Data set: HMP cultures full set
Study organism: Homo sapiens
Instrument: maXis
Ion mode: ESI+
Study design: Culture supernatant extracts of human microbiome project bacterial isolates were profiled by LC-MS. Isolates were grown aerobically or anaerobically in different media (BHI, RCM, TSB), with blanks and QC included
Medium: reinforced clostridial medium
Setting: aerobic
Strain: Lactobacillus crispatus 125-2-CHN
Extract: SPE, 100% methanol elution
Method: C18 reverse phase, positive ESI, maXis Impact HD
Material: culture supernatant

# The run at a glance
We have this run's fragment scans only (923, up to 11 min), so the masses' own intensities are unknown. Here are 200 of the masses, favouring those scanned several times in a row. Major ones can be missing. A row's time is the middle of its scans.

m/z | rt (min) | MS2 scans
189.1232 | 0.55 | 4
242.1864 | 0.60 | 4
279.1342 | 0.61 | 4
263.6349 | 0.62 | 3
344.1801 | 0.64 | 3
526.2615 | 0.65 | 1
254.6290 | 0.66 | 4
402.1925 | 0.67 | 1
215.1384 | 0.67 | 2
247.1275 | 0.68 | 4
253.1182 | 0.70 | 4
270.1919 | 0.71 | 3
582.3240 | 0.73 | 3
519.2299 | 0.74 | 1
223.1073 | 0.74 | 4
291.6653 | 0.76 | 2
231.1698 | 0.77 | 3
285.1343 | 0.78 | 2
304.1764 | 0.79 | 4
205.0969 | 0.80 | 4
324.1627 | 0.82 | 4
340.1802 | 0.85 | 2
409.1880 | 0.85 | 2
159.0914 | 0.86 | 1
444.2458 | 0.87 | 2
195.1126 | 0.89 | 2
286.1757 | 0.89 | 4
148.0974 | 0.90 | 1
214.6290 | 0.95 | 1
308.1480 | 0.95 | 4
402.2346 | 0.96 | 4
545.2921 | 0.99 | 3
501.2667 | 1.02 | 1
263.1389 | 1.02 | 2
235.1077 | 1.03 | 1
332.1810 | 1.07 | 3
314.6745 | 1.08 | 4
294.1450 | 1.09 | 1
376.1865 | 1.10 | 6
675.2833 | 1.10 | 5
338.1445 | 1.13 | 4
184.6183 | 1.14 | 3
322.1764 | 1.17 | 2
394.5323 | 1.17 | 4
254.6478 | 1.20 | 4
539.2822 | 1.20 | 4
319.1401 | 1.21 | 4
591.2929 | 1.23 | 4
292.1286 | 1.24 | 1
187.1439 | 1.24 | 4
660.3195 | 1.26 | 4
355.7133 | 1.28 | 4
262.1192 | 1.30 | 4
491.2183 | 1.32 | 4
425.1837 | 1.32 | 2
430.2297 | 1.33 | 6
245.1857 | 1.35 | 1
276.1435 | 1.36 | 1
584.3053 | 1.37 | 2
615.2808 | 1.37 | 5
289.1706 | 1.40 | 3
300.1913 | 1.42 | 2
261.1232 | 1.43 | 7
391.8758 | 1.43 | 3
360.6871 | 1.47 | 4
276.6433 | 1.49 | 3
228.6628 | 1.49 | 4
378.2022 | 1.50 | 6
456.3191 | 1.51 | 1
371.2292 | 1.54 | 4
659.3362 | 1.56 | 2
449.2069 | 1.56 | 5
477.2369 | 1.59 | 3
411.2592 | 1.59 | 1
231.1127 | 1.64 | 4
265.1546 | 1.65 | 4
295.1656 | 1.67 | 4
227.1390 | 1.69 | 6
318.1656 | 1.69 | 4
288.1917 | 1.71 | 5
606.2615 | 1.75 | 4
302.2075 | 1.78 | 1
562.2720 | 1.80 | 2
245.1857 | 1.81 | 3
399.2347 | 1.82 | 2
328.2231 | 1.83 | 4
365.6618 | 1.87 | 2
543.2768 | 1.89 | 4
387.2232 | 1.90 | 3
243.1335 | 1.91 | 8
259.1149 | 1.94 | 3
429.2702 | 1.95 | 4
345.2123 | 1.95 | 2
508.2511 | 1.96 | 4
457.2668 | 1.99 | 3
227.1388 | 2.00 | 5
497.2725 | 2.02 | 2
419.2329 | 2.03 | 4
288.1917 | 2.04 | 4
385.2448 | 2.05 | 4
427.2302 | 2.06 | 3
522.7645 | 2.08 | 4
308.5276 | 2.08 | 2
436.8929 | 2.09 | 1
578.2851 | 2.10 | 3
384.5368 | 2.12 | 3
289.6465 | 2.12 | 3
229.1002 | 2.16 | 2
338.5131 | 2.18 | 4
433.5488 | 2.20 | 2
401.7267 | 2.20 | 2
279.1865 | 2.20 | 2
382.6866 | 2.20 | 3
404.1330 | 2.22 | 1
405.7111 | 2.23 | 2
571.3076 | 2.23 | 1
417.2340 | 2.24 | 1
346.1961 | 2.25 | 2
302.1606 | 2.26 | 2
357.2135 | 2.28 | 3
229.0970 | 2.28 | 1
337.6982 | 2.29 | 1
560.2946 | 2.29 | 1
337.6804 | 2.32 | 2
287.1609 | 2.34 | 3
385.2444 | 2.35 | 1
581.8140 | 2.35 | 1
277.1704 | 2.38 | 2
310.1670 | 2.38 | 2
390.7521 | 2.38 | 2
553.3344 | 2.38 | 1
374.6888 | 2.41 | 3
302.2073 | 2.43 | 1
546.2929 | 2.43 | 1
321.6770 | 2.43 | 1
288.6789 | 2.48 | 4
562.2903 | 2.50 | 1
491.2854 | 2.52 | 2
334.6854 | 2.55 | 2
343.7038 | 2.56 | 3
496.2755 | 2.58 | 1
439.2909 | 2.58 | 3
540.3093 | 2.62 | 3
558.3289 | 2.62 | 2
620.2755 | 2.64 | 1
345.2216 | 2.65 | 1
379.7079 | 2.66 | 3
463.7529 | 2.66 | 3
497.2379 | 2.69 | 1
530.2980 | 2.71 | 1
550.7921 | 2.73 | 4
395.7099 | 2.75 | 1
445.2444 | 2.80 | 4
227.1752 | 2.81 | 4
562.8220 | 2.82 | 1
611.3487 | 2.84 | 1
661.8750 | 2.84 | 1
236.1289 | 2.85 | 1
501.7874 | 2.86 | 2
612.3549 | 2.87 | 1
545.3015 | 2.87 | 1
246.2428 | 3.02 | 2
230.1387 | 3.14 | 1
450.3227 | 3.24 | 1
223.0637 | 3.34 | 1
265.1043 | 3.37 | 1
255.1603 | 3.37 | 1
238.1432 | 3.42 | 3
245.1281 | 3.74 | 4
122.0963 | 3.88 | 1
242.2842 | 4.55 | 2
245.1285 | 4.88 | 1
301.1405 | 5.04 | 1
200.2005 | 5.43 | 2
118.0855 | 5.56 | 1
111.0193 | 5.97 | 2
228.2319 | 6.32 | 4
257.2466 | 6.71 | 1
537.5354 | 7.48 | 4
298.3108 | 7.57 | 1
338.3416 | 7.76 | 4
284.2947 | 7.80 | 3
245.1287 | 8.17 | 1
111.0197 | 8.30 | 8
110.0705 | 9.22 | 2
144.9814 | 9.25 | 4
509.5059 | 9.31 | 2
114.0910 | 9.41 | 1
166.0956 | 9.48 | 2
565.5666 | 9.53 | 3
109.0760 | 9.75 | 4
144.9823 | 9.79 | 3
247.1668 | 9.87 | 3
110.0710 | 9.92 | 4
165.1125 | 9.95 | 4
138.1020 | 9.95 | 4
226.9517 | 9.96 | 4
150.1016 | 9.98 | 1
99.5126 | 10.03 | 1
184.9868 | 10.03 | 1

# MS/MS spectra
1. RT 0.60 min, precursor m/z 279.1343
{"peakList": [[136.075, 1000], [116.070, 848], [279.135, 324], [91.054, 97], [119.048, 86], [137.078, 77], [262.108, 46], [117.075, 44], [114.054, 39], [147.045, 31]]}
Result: C14H18N2O4, seen as [M+H]+. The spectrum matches tyrosyl-proline, NC(Cc1ccc(O)cc1)C(=O)N1CCCC1C(=O)O (MSI level 2). Compound class: Organic acids and derivatives > Carboxylic acids and derivatives.
Assigned peaks:
279.135: C14H19N2O4+ precursor
136.075: C8H10NO+ tyrosine immonium
119.048: C8H7O+ (C6H12N2O3 lost)
116.070: C5H10NO2+ (*N1CCCC1C(=O)O)
114.054: C5H8NO2+ (*N1CCCC1C(=O)O)
91.054: C7H7+ benzyl/tropylium

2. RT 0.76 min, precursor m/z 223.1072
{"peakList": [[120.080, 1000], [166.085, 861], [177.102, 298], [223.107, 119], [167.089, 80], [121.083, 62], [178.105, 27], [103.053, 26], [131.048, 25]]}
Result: Glycyl-L-phenylalanine, C11H14N2O3, [M+H]+, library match (level 2). SMILES NCC(=O)NC(Cc1ccccc1)C(=O)O. Compound class: Carboxylic acids and derivatives.
Assigned peaks:
223.107: C11H15N2O3+ precursor
177.102: C10H13N2O+ (CH2O2 lost)
166.085: C9H12NO2+ (*NC(Cc1ccccc1)C(=O)O)
131.048: C9H7O+ (C2H8N2O2 lost)
103.053: C8H7+ (C3H8N2O3 lost)

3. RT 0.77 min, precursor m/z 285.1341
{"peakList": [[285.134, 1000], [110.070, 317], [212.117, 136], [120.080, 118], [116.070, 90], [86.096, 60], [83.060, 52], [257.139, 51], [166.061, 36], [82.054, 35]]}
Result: Tentatively CYCLO(-HIS-PHE), O=C1NC(Cc2cnc[nH]2)C(=O)NC1Cc1ccccc1 or a related isomer (C15H16N4O2, [M+H]+). (p = 0.62). Likely class: Carboxylic acids and derivatives.
Assigned peaks:
285.134: C15H17N4O2+ precursor
257.139: C14H17N4O+ (CO lost)
212.117: C13H14N3+ (C2H3NO2 lost)
166.061: C7H8N3O2+ (C8H9N lost)
116.070: C5H10NO2+ (C10H7N3 lost)
110.070: C5H8N3+ (C10H9NO2 lost)
86.096: C5H12N+ (C10H5N3O2 lost)
83.060: C4H7N2+

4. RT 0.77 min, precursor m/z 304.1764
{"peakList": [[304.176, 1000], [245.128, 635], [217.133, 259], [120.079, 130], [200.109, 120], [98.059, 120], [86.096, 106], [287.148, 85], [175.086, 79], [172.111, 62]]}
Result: Likely N=C(N)NCCCC1NC(=O)C(Cc2ccccc2)NC1=O or a close isomer (C15H21N5O2, [M+H]+). (p = 0.73). Likely class: Carboxylic acids and derivatives.
Assigned peaks:
304.176: C15H22N5O2+ precursor
287.148: C15H19N4O2+ (NH3 lost)
245.128: C14H17N2O2+ (CH5N3 lost)
217.133: C13H17N2O+ (C2H5N3O lost)
175.086: C10H11N2O+ (C5H11N3O lost)
172.111: C12H14N+ (C3H8N4O2 lost)
98.059: C5H8NO+
86.096: C5H12N+

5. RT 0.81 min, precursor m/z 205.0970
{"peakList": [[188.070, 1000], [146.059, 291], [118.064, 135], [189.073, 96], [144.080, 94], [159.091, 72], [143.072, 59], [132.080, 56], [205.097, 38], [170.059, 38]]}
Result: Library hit: Tryptophan; C11H12N2O2; [M+H]+; NC(Cc1c[nH]c2ccccc12)C(=O)O. The spectrum does not separate it from O=C(O)CNCc1c[nH]c2ccccc12.
Assigned peaks:
205.097: C11H13N2O2+ precursor
188.070: C11H10NO2+ (NH3 lost)
170.059: C11H8NO+ (H2O + NH3 lost)
159.091: C10H11N2+ (CH2O2 lost)
146.059: C9H8NO+ (C2H5NO lost)
144.080: C10H10N+ (CH3NO2 lost)
132.080: C9H10N+ (C2H3NO2 lost)
118.064: C8H8N+ (C3H5NO2 lost)

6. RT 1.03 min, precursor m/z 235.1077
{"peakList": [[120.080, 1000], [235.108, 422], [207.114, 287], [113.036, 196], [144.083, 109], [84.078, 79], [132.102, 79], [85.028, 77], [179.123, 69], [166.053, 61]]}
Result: Tentatively CYCLO(-PHE-SER), O=C1NC(Cc2ccccc2)C(=O)NC1CO or a related isomer (C12H14N2O3, [M+H]+). (p = 0.69). Likely class: Carboxylic acids and derivatives. A better scan would help confirm this.
Assigned peaks:
235.108: C12H15N2O3+ precursor
85.028: C4H5O2+ (C8H10N2O lost)

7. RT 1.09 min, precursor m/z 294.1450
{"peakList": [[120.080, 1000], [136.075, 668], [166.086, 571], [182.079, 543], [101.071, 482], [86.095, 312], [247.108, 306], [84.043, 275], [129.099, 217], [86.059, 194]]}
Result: Tentatively Ala-Gly-Phe, CC(N)C(=O)NCC(=O)NC(Cc1ccccc1)C(=O)O or a related isomer (C14H19N3O4, [M+H]+). (p = 0.51).
Assigned peaks:
247.108: C13H15N2O3+ (CH5NO lost)
182.079: C9H12NO3+ (C5H8N2O lost)
166.086: C9H12NO2+ (C5H8N2O2 lost)
136.075: C8H10NO+ (C6H10N2O3 lost)
101.071: C4H9N2O+ (C10H11NO3 lost)
86.095: C5H12N+
86.059: C4H8NO+
84.043: C4H6NO+
Structure candidates for C14H19N3O4 [M+H]+, most likely first:
Ala-Gly-Phe, CC(N)C(=O)NCC(=O)NC(Cc1ccccc1)C(=O)O: 36%
not listed: 64%

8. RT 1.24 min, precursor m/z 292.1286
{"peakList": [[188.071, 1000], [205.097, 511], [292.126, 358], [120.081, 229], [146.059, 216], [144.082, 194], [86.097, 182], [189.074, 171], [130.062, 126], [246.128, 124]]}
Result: Likely NC(CO)C(=O)NC(Cc1c[nH]c2ccccc12)C(=O)O or a close isomer (C14H17N3O4, [M+H]+). (p = 0.70). Likely class: Carboxylic acids and derivatives.
Assigned peaks:
292.126: C14H18N3O4+ precursor
205.097: C11H13N2O2+ (C3H5NO2 lost)
188.071: C11H10NO2+ (C3H8N2O2 lost)
146.059: C9H8NO+ (C5H10N2O3 lost)
86.097: C5H12N+

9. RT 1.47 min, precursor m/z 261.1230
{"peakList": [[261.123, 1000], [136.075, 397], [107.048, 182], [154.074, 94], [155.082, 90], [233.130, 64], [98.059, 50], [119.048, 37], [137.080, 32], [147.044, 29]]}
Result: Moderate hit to cyclo(tyrosyl-prolyl), O=C1C(Cc2ccc(O)cc2)N=C(O)C2CCCN12; C14H16N2O3 as [M+H]+. The formula is firmer than the structure.
Assigned peaks:
261.123: C14H17N2O3+ precursor
155.082: C7H11N2O2+ (C7H6O lost)
147.044: C9H7O2+ (C5H10N2O lost)
136.075: C8H10NO+ (C6H7NO2 lost)
119.048: C8H7O+ (C6H10N2O2 lost)
107.048: C7H7O+ (C7H10N2O2 lost)
98.059: C5H8NO+ (C9H9NO2 lost)

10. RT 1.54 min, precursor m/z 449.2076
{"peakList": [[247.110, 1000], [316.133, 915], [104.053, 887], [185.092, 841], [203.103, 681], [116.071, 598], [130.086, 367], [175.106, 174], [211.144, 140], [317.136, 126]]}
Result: Likely CSCCC(NC(=O)C(NC(=O)C(N)C(C)O)C(C)O)C(=O)N1CCCC1C(=O)O or a close isomer (C18H32N4O7S, [M+H]+). (p = 0.77). Likely class: Carboxylic acids and derivatives.
Assigned peaks:
247.110: C10H19N2O3S+
211.144: C11H19N2O2+
203.103: C11H13N3O+•
185.092: C8H13N2O3+
175.106: C7H15N2O3+
130.086: C6H12NO2+
116.071: C5H10NO2+
104.053: C4H10NS+

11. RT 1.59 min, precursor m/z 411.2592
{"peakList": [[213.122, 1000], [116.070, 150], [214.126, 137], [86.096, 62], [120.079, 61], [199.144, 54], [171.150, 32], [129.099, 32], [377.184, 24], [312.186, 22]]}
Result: Likely CC(C)C(N)C(=O)NC(C(=O)N1CCCC1C(=O)N1CCCC1C(=O)O)C(C)C or a close isomer (C20H34N4O5, [M+H]+). (p = 0.75). Likely class: Polypeptides.
Assigned peaks:
213.122: C10H17N2O3+ (C10H18N2O2 lost)
199.144: C10H19N2O2+
116.070: C5H10NO2+
86.096: C5H12N+

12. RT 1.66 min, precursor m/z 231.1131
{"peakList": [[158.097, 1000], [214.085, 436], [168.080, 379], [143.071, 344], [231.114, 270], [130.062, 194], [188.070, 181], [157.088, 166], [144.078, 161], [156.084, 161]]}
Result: Level 3: C13H14N2O2 | [M+H]+ | Tetrahydroharman-3-carboxylic acid or isomer | CC1NC(C(=O)O)Cc2c1[nH]c1ccccc21. Compound class: Alkaloids and derivatives / Harmala alkaloids.
Assigned peaks:
231.114: C13H15N2O2+ precursor
214.085: C13H12NO2+ (NH3 lost)
188.070: C11H10NO2+ (C2H5N lost)
168.080: C12H10N+ (CH5NO2 lost)
158.097: C11H12N+ (C2H3NO2 lost)
157.088: C11H11N+•
143.071: C10H9N+•

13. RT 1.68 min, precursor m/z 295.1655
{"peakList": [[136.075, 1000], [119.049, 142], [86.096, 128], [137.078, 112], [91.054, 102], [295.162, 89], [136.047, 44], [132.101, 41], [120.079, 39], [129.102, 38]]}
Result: Level 3: C15H22N2O4 | [M+H]+ | H-Tyr-Leu-OH or isomer | CC(C)CC(NC(=O)C(N)Cc1ccc(O)cc1)C(=O)O The isomer H-Tyr-Ile-OH (CCC(C)C(NC(=O)C(N)Cc1ccc(O)cc1)C(=O)O) fits about as well. Class: Organic acids and derivatives / Carboxylic acids and derivatives.
Assigned peaks:
295.162: C15H23N2O4+ precursor
136.075: C8H10NO+ (C7H13NO3 lost)
132.101: C6H14NO2+ (C9H9NO2 lost)
119.049: C8H7O+ (C7H16N2O3 lost)
91.054: C7H7+
86.096: C5H12N+

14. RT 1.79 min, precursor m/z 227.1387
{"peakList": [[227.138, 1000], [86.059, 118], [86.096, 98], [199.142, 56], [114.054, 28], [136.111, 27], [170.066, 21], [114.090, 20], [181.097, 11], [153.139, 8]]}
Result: [M+H]+ of cyclo(L-Leu-L-4-Hyp) (C11H18N2O3); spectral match. C1(CC(C)C)NC(=O)C2CC(O)CN2C1=O Isomers are not excluded.
Assigned peaks:
227.138: C11H19N2O3+ precursor
199.142: C10H19N2O2+ (CO lost)
136.111: C9H14N+ (C2H5NO3 lost)
114.090: C6H12NO+ (C5H7NO2 lost)
114.054: C5H8NO2+ (C6H11NO lost)
86.096: C5H12N+ (C6H7NO3 lost)
86.059: C4H8NO+ (C7H11NO2 lost)

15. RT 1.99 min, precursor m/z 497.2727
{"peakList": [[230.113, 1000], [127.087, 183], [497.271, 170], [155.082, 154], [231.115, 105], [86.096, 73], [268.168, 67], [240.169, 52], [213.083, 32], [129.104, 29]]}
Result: Tentatively CCC(C)C(NC(=O)C1CCCN1C(=O)CN)C(=O)N1CCCC1C(=O)NC(CC(N)=O)C(=O)O or a related isomer (C22H36N6O7, [M+H]+). (p = 0.52).
Assigned peaks:
497.271: C22H37N6O7+ precursor
268.168: C18H22NO+
240.169: C12H22N3O2+
155.082: C7H11N2O2+
127.087: C6H11N2O+
86.096: C5H12N+

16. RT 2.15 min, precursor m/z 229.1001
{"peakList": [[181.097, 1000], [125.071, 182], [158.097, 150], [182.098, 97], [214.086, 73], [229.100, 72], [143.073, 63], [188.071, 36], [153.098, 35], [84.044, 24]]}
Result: Tentatively cyclo(methionylpropyl), CSCCC1NC(=O)C2CCCN2C1=O or a related isomer (C10H16N2O2S, [M+H]+). (p = 0.64). Likely class: Carboxylic acids and derivatives.
Assigned peaks:
229.100: C10H17N2O2S+ precursor
181.097: C9H13N2O2+ (CH4S lost)
125.071: C6H9N2O+ (C4H8OS lost)

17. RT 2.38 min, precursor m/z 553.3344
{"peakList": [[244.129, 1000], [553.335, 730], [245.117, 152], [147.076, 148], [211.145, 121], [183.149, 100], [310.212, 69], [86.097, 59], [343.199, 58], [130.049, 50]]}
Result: Tentatively CC(C)CC(N)C(=O)N1CCCC1C(=O)NC(C(=O)N1CCCC1C(=O)NC(CCC(N)=O)C(=O)O)C(C)C or a related isomer (C26H44N6O7, [M+H]+). (p = 0.58).
Assigned peaks:
553.335: C26H45N6O7+ precursor
343.199: C20H27N2O3+
310.212: C16H28N3O3+
245.117: C15H17O3+
183.149: C10H19N2O+
147.076: C5H11N2O3+
130.049: C5H8NO3+
86.097: C5H12N+

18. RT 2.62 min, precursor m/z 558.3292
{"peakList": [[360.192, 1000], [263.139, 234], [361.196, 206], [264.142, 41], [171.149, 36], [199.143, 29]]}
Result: Likely CC(C)C(N)C(=O)NC(C(=O)N1CCCC1C(=O)N1CCCC1C(=O)NC(Cc1ccccc1)C(=O)O)C(C)C or a close isomer (C29H43N5O6, [M+H]+). (p = 0.78). Likely class: Polypeptides.
Assigned peaks:
360.192: C19H26N3O4+ (C10H18N2O2 lost)
263.139: C14H19N2O3+

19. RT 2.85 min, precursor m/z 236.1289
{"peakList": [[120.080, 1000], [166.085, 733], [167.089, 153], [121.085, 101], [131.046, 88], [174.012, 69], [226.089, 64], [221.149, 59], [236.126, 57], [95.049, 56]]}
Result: [M+H]+, C13H17NO3, CCCC(=O)NC(Cc1ccccc1)C(=O)O, Phe-C4:0 [level 2].
Assigned peaks:
236.126: C13H18NO3+ precursor
166.085: C9H12NO2+ (*NC(Cc1ccccc1)C(=O)O)
95.049: C6H7O+ (C7H11NO2 lost)

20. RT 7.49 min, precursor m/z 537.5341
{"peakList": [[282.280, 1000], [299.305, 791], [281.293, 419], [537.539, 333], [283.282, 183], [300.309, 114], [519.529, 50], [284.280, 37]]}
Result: Tentatively N-[2-(hexadecanoylamino)ethyl]hexadecanamide, CCCCCCCCCCCCCCCC(=O)NCCNC(=O)CCCCCCCCCCCCCCC or a related isomer (C34H68N2O2, [M+H]+). (p = 0.67). Likely class: Fatty Acyls.
Assigned peaks:
299.305: C18H39N2O+
282.280: C18H36NO+
281.293: C18H37N2+

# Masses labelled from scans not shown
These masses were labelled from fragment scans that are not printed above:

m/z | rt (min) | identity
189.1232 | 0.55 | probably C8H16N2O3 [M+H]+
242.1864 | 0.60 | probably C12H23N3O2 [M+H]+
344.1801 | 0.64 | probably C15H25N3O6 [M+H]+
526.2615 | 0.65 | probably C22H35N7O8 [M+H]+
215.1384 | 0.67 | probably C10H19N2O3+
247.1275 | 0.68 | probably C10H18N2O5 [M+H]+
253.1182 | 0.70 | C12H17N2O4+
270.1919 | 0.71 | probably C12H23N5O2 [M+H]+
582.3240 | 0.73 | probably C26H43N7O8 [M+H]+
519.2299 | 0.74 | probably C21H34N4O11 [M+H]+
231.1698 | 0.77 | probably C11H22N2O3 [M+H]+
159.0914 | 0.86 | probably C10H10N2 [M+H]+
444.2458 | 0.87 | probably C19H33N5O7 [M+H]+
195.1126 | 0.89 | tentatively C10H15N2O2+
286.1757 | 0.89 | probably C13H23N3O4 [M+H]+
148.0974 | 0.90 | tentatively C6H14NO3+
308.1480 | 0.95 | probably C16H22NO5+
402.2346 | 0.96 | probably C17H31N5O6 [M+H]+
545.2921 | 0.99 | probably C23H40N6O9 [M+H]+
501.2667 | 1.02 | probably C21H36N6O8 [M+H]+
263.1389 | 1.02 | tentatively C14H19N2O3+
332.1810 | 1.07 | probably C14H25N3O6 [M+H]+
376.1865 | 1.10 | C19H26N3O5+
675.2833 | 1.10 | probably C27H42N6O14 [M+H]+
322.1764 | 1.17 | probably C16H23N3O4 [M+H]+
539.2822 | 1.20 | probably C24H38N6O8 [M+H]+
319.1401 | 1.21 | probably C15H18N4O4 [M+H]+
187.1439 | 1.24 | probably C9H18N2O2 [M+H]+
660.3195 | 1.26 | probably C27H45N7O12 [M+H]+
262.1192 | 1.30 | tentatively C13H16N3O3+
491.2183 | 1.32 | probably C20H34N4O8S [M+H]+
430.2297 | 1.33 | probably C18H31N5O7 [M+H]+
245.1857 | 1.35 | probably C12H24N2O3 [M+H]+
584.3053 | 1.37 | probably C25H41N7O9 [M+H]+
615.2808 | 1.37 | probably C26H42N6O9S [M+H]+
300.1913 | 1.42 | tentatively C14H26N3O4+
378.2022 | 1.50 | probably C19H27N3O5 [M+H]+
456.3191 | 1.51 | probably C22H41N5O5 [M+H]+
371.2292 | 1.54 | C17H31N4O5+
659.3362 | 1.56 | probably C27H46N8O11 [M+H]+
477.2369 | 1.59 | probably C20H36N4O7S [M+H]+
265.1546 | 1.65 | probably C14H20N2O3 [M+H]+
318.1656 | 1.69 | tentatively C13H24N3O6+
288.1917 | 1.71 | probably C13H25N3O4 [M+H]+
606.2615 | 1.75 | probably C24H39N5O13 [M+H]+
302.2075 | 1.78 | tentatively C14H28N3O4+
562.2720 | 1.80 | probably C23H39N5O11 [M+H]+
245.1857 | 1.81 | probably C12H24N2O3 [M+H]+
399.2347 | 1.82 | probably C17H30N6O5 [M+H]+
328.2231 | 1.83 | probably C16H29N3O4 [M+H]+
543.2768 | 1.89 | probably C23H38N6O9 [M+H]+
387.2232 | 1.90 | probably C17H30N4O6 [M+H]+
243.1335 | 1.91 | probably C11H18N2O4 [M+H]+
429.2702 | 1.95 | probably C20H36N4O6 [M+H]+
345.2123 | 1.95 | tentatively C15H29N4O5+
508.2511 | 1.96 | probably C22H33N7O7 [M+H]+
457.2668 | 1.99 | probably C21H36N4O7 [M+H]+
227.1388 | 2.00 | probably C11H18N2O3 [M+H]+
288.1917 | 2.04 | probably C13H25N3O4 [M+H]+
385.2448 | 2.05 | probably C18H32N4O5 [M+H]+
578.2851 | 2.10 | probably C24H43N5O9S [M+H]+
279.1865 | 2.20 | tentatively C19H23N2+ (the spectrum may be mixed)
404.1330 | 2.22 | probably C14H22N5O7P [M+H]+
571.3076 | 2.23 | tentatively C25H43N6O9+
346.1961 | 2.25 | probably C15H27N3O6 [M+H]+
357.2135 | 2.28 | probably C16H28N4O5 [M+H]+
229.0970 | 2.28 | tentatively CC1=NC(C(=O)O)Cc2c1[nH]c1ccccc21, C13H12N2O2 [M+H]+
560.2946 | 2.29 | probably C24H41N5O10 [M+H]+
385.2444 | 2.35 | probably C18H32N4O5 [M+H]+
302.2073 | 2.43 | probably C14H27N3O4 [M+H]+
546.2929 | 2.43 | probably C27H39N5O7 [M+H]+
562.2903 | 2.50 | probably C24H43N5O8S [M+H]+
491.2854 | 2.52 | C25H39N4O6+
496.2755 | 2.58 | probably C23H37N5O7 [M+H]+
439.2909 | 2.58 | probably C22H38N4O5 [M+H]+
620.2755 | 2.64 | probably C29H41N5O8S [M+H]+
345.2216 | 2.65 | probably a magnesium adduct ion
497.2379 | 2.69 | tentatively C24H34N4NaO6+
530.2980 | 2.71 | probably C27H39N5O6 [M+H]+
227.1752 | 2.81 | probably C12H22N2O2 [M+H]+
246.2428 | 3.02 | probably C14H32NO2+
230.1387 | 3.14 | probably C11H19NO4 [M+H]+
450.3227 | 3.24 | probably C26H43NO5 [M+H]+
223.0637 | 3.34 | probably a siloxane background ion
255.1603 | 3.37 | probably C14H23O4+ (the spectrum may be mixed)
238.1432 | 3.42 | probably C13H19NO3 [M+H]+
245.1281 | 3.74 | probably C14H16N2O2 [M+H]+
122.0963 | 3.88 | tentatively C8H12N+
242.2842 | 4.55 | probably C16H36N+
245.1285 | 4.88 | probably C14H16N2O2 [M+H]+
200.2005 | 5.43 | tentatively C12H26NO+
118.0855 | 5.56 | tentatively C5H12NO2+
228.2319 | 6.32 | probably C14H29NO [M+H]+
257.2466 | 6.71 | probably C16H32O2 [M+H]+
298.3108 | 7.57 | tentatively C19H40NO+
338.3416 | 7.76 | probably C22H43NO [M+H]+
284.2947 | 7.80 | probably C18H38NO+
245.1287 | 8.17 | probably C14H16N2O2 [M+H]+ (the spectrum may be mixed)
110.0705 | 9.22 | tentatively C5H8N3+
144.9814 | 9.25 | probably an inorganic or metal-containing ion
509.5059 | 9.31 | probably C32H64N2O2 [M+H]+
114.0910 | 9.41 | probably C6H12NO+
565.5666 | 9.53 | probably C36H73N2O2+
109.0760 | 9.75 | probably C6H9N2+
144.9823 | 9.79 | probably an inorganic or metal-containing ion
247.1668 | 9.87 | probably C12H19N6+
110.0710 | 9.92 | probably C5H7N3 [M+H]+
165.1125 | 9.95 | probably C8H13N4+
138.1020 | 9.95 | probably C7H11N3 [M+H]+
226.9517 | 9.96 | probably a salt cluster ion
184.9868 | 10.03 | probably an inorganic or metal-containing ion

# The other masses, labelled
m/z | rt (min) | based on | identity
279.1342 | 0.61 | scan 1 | putatively tyrosyl-proline, C14H18N2O4 [M+H]+
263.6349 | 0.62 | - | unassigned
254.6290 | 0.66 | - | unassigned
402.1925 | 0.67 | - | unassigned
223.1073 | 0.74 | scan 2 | putatively Glycyl-L-phenylalanine, C11H14N2O3 [M+H]+
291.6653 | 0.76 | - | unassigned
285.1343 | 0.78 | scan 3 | tentatively CYCLO(-HIS-PHE) or an isomer, C15H16N4O2 [M+H]+
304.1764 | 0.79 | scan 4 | likely N=C(N)NCCCC1NC(=O)C(Cc2ccccc2)NC1=O or an isomer, C15H21N5O2 [M+H]+
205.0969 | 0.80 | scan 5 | putatively Tryptophan or an isomer, C11H12N2O2 [M+H]+
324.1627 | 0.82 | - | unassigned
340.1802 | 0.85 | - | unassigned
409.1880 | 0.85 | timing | probably [2M+H]+ of the molecule that gives 205.0969 (putatively Tryptophan or an isomer)
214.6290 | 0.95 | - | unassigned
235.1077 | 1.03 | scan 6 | tentatively CYCLO(-PHE-SER) or an isomer, C12H14N2O3 [M+H]+
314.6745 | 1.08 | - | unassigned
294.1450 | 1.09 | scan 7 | tentatively Ala-Gly-Phe or an isomer, C14H19N3O4 [M+H]+
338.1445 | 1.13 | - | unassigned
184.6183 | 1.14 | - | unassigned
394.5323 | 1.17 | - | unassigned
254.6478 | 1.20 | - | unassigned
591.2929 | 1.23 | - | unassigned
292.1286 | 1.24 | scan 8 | likely NC(CO)C(=O)NC(Cc1c[nH]c2ccccc12)C(=O)O or an isomer, C14H17N3O4 [M+H]+
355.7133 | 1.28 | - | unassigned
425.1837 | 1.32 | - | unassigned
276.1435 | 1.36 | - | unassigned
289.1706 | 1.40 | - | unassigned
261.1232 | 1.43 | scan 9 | tentatively cyclo(tyrosyl-prolyl) or an isomer, C14H16N2O3 [M+H]+
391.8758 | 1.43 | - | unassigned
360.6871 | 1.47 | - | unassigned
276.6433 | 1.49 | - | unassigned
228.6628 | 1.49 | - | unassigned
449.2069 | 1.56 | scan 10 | likely CSCCC(NC(=O)C(NC(=O)C(N)C(C)O)C(C)O)C(=O)N1CCCC1C(=O)O or an isomer, C18H32N4O7S [M+H]+
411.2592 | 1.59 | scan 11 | likely CC(C)C(N)C(=O)NC(C(=O)N1CCCC1C(=O)N1CCCC1C(=O)O)C(C)C or an isomer, C20H34N4O5 [M+H]+
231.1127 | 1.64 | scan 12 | tentatively Tetrahydroharman-3-carboxylic acid or an isomer, C13H14N2O2 [M+H]+
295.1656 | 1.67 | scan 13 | tentatively H-Tyr-Leu-OH or an isomer, C15H22N2O4 [M+H]+
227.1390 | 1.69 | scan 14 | putatively cyclo(L-Leu-L-4-Hyp) or an isomer, C11H18N2O3 [M+H]+
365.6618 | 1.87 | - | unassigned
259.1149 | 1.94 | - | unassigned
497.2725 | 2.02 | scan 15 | tentatively CCC(C)C(NC(=O)C1CCCN1C(=O)CN)C(=O)N1CCCC1C(=O)NC(CC(N)=O)C(=O)O or an isomer, C22H36N6O7 [M+H]+
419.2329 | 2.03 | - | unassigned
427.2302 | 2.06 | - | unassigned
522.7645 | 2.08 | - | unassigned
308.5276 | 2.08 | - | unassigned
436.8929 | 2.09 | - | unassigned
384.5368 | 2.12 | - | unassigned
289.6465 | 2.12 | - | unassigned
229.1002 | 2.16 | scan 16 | tentatively cyclo(methionylpropyl) or an isomer, C10H16N2O2S [M+H]+
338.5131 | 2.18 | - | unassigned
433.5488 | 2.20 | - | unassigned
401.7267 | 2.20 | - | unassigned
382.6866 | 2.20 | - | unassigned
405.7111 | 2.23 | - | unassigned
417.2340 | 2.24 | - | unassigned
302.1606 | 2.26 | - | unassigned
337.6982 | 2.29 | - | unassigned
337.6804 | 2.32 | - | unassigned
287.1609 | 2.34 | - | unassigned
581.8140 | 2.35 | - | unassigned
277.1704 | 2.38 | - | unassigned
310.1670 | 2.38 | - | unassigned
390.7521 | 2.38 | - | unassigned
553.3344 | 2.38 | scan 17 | tentatively CC(C)CC(N)C(=O)N1CCCC1C(=O)NC(C(=O)N1CCCC1C(=O)NC(CCC(N)=O)C(=O)O)C(C)C or an isomer, C26H44N6O7 [M+H]+
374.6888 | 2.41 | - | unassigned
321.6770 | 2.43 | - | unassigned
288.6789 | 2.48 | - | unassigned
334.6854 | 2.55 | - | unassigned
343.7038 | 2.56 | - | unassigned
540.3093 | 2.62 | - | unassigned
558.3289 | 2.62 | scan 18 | likely CC(C)C(N)C(=O)NC(C(=O)N1CCCC1C(=O)N1CCCC1C(=O)NC(Cc1ccccc1)C(=O)O)C(C)C or an isomer, C29H43N5O6 [M+H]+
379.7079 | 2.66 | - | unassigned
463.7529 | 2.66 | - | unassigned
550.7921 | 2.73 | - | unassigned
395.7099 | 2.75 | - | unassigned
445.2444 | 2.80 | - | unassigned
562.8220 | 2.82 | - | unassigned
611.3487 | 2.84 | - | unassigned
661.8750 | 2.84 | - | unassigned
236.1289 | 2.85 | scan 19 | putatively Phe-C4:0, C13H17NO3 [M+H]+
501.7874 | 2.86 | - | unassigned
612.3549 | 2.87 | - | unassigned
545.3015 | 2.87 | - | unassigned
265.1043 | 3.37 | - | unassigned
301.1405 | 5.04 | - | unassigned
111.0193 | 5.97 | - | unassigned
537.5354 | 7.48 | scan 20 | tentatively N-[2-(hexadecanoylamino)ethyl]hexadecanamide or an isomer, C34H68N2O2 [M+H]+, usually a lab contaminant
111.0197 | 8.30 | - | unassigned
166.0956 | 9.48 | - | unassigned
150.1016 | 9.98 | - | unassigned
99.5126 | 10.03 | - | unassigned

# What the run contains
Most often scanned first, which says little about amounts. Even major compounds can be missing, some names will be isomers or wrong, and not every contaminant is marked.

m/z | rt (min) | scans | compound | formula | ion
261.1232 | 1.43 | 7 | tentatively cyclo(tyrosyl-prolyl) or an isomer | C14H16N2O3 | [M+H]+
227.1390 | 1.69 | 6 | putatively cyclo(L-Leu-L-4-Hyp) or an isomer | C11H18N2O3 | [M+H]+
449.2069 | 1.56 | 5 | likely CSCCC(NC(=O)C(NC(=O)C(N)C(C)O)C(C)O)C(=O)N1CCCC1C(=O)O or an isomer | C18H32N4O7S | [M+H]+
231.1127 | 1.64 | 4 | tentatively Tetrahydroharman-3-carboxylic acid or an isomer | C13H14N2O2 | [M+H]+
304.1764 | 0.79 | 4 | likely N=C(N)NCCCC1NC(=O)C(Cc2ccccc2)NC1=O or an isomer | C15H21N5O2 | [M+H]+
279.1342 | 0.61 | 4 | putatively tyrosyl-proline | C14H18N2O4 | [M+H]+
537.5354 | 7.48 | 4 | tentatively N-[2-(hexadecanoylamino)ethyl]hexadecanamide or an isomer, usually a lab contaminant | C34H68N2O2 | [M+H]+
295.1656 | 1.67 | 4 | tentatively H-Tyr-Leu-OH or an isomer | C15H22N2O4 | [M+H]+
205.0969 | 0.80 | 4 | putatively Tryptophan or an isomer | C11H12N2O2 | [M+H]+
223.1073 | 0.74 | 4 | putatively Glycyl-L-phenylalanine | C11H14N2O3 | [M+H]+
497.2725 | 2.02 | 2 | tentatively CCC(C)C(NC(=O)C1CCCN1C(=O)CN)C(=O)N1CCCC1C(=O)NC(CC(N)=O)C(=O)O or an isomer | C22H36N6O7 | [M+H]+
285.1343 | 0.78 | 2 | tentatively CYCLO(-HIS-PHE) or an isomer | C15H16N4O2 | [M+H]+
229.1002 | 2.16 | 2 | tentatively cyclo(methionylpropyl) or an isomer | C10H16N2O2S | [M+H]+
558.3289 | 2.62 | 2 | likely CC(C)C(N)C(=O)NC(C(=O)N1CCCC1C(=O)N1CCCC1C(=O)NC(Cc1ccccc1)C(=O)O)C(C)C or an isomer | C29H43N5O6 | [M+H]+
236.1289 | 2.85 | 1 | putatively Phe-C4:0 | C13H17NO3 | [M+H]+
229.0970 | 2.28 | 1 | tentatively CC1=NC(C(=O)O)Cc2c1[nH]c1ccccc21 | C13H12N2O2 | [M+H]+
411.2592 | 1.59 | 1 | likely CC(C)C(N)C(=O)NC(C(=O)N1CCCC1C(=O)N1CCCC1C(=O)O)C(C)C or an isomer | C20H34N4O5 | [M+H]+
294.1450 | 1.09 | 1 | tentatively Ala-Gly-Phe or an isomer | C14H19N3O4 | [M+H]+
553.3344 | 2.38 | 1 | tentatively CC(C)CC(N)C(=O)N1CCCC1C(=O)NC(C(=O)N1CCCC1C(=O)NC(CCC(N)=O)C(=O)O)C(C)C or an isomer | C26H44N6O7 | [M+H]+
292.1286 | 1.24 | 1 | likely NC(CO)C(=O)NC(Cc1c[nH]c2ccccc12)C(=O)O or an isomer | C14H17N3O4 | [M+H]+
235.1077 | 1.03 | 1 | tentatively CYCLO(-PHE-SER) or an isomer | C12H14N2O3 | [M+H]+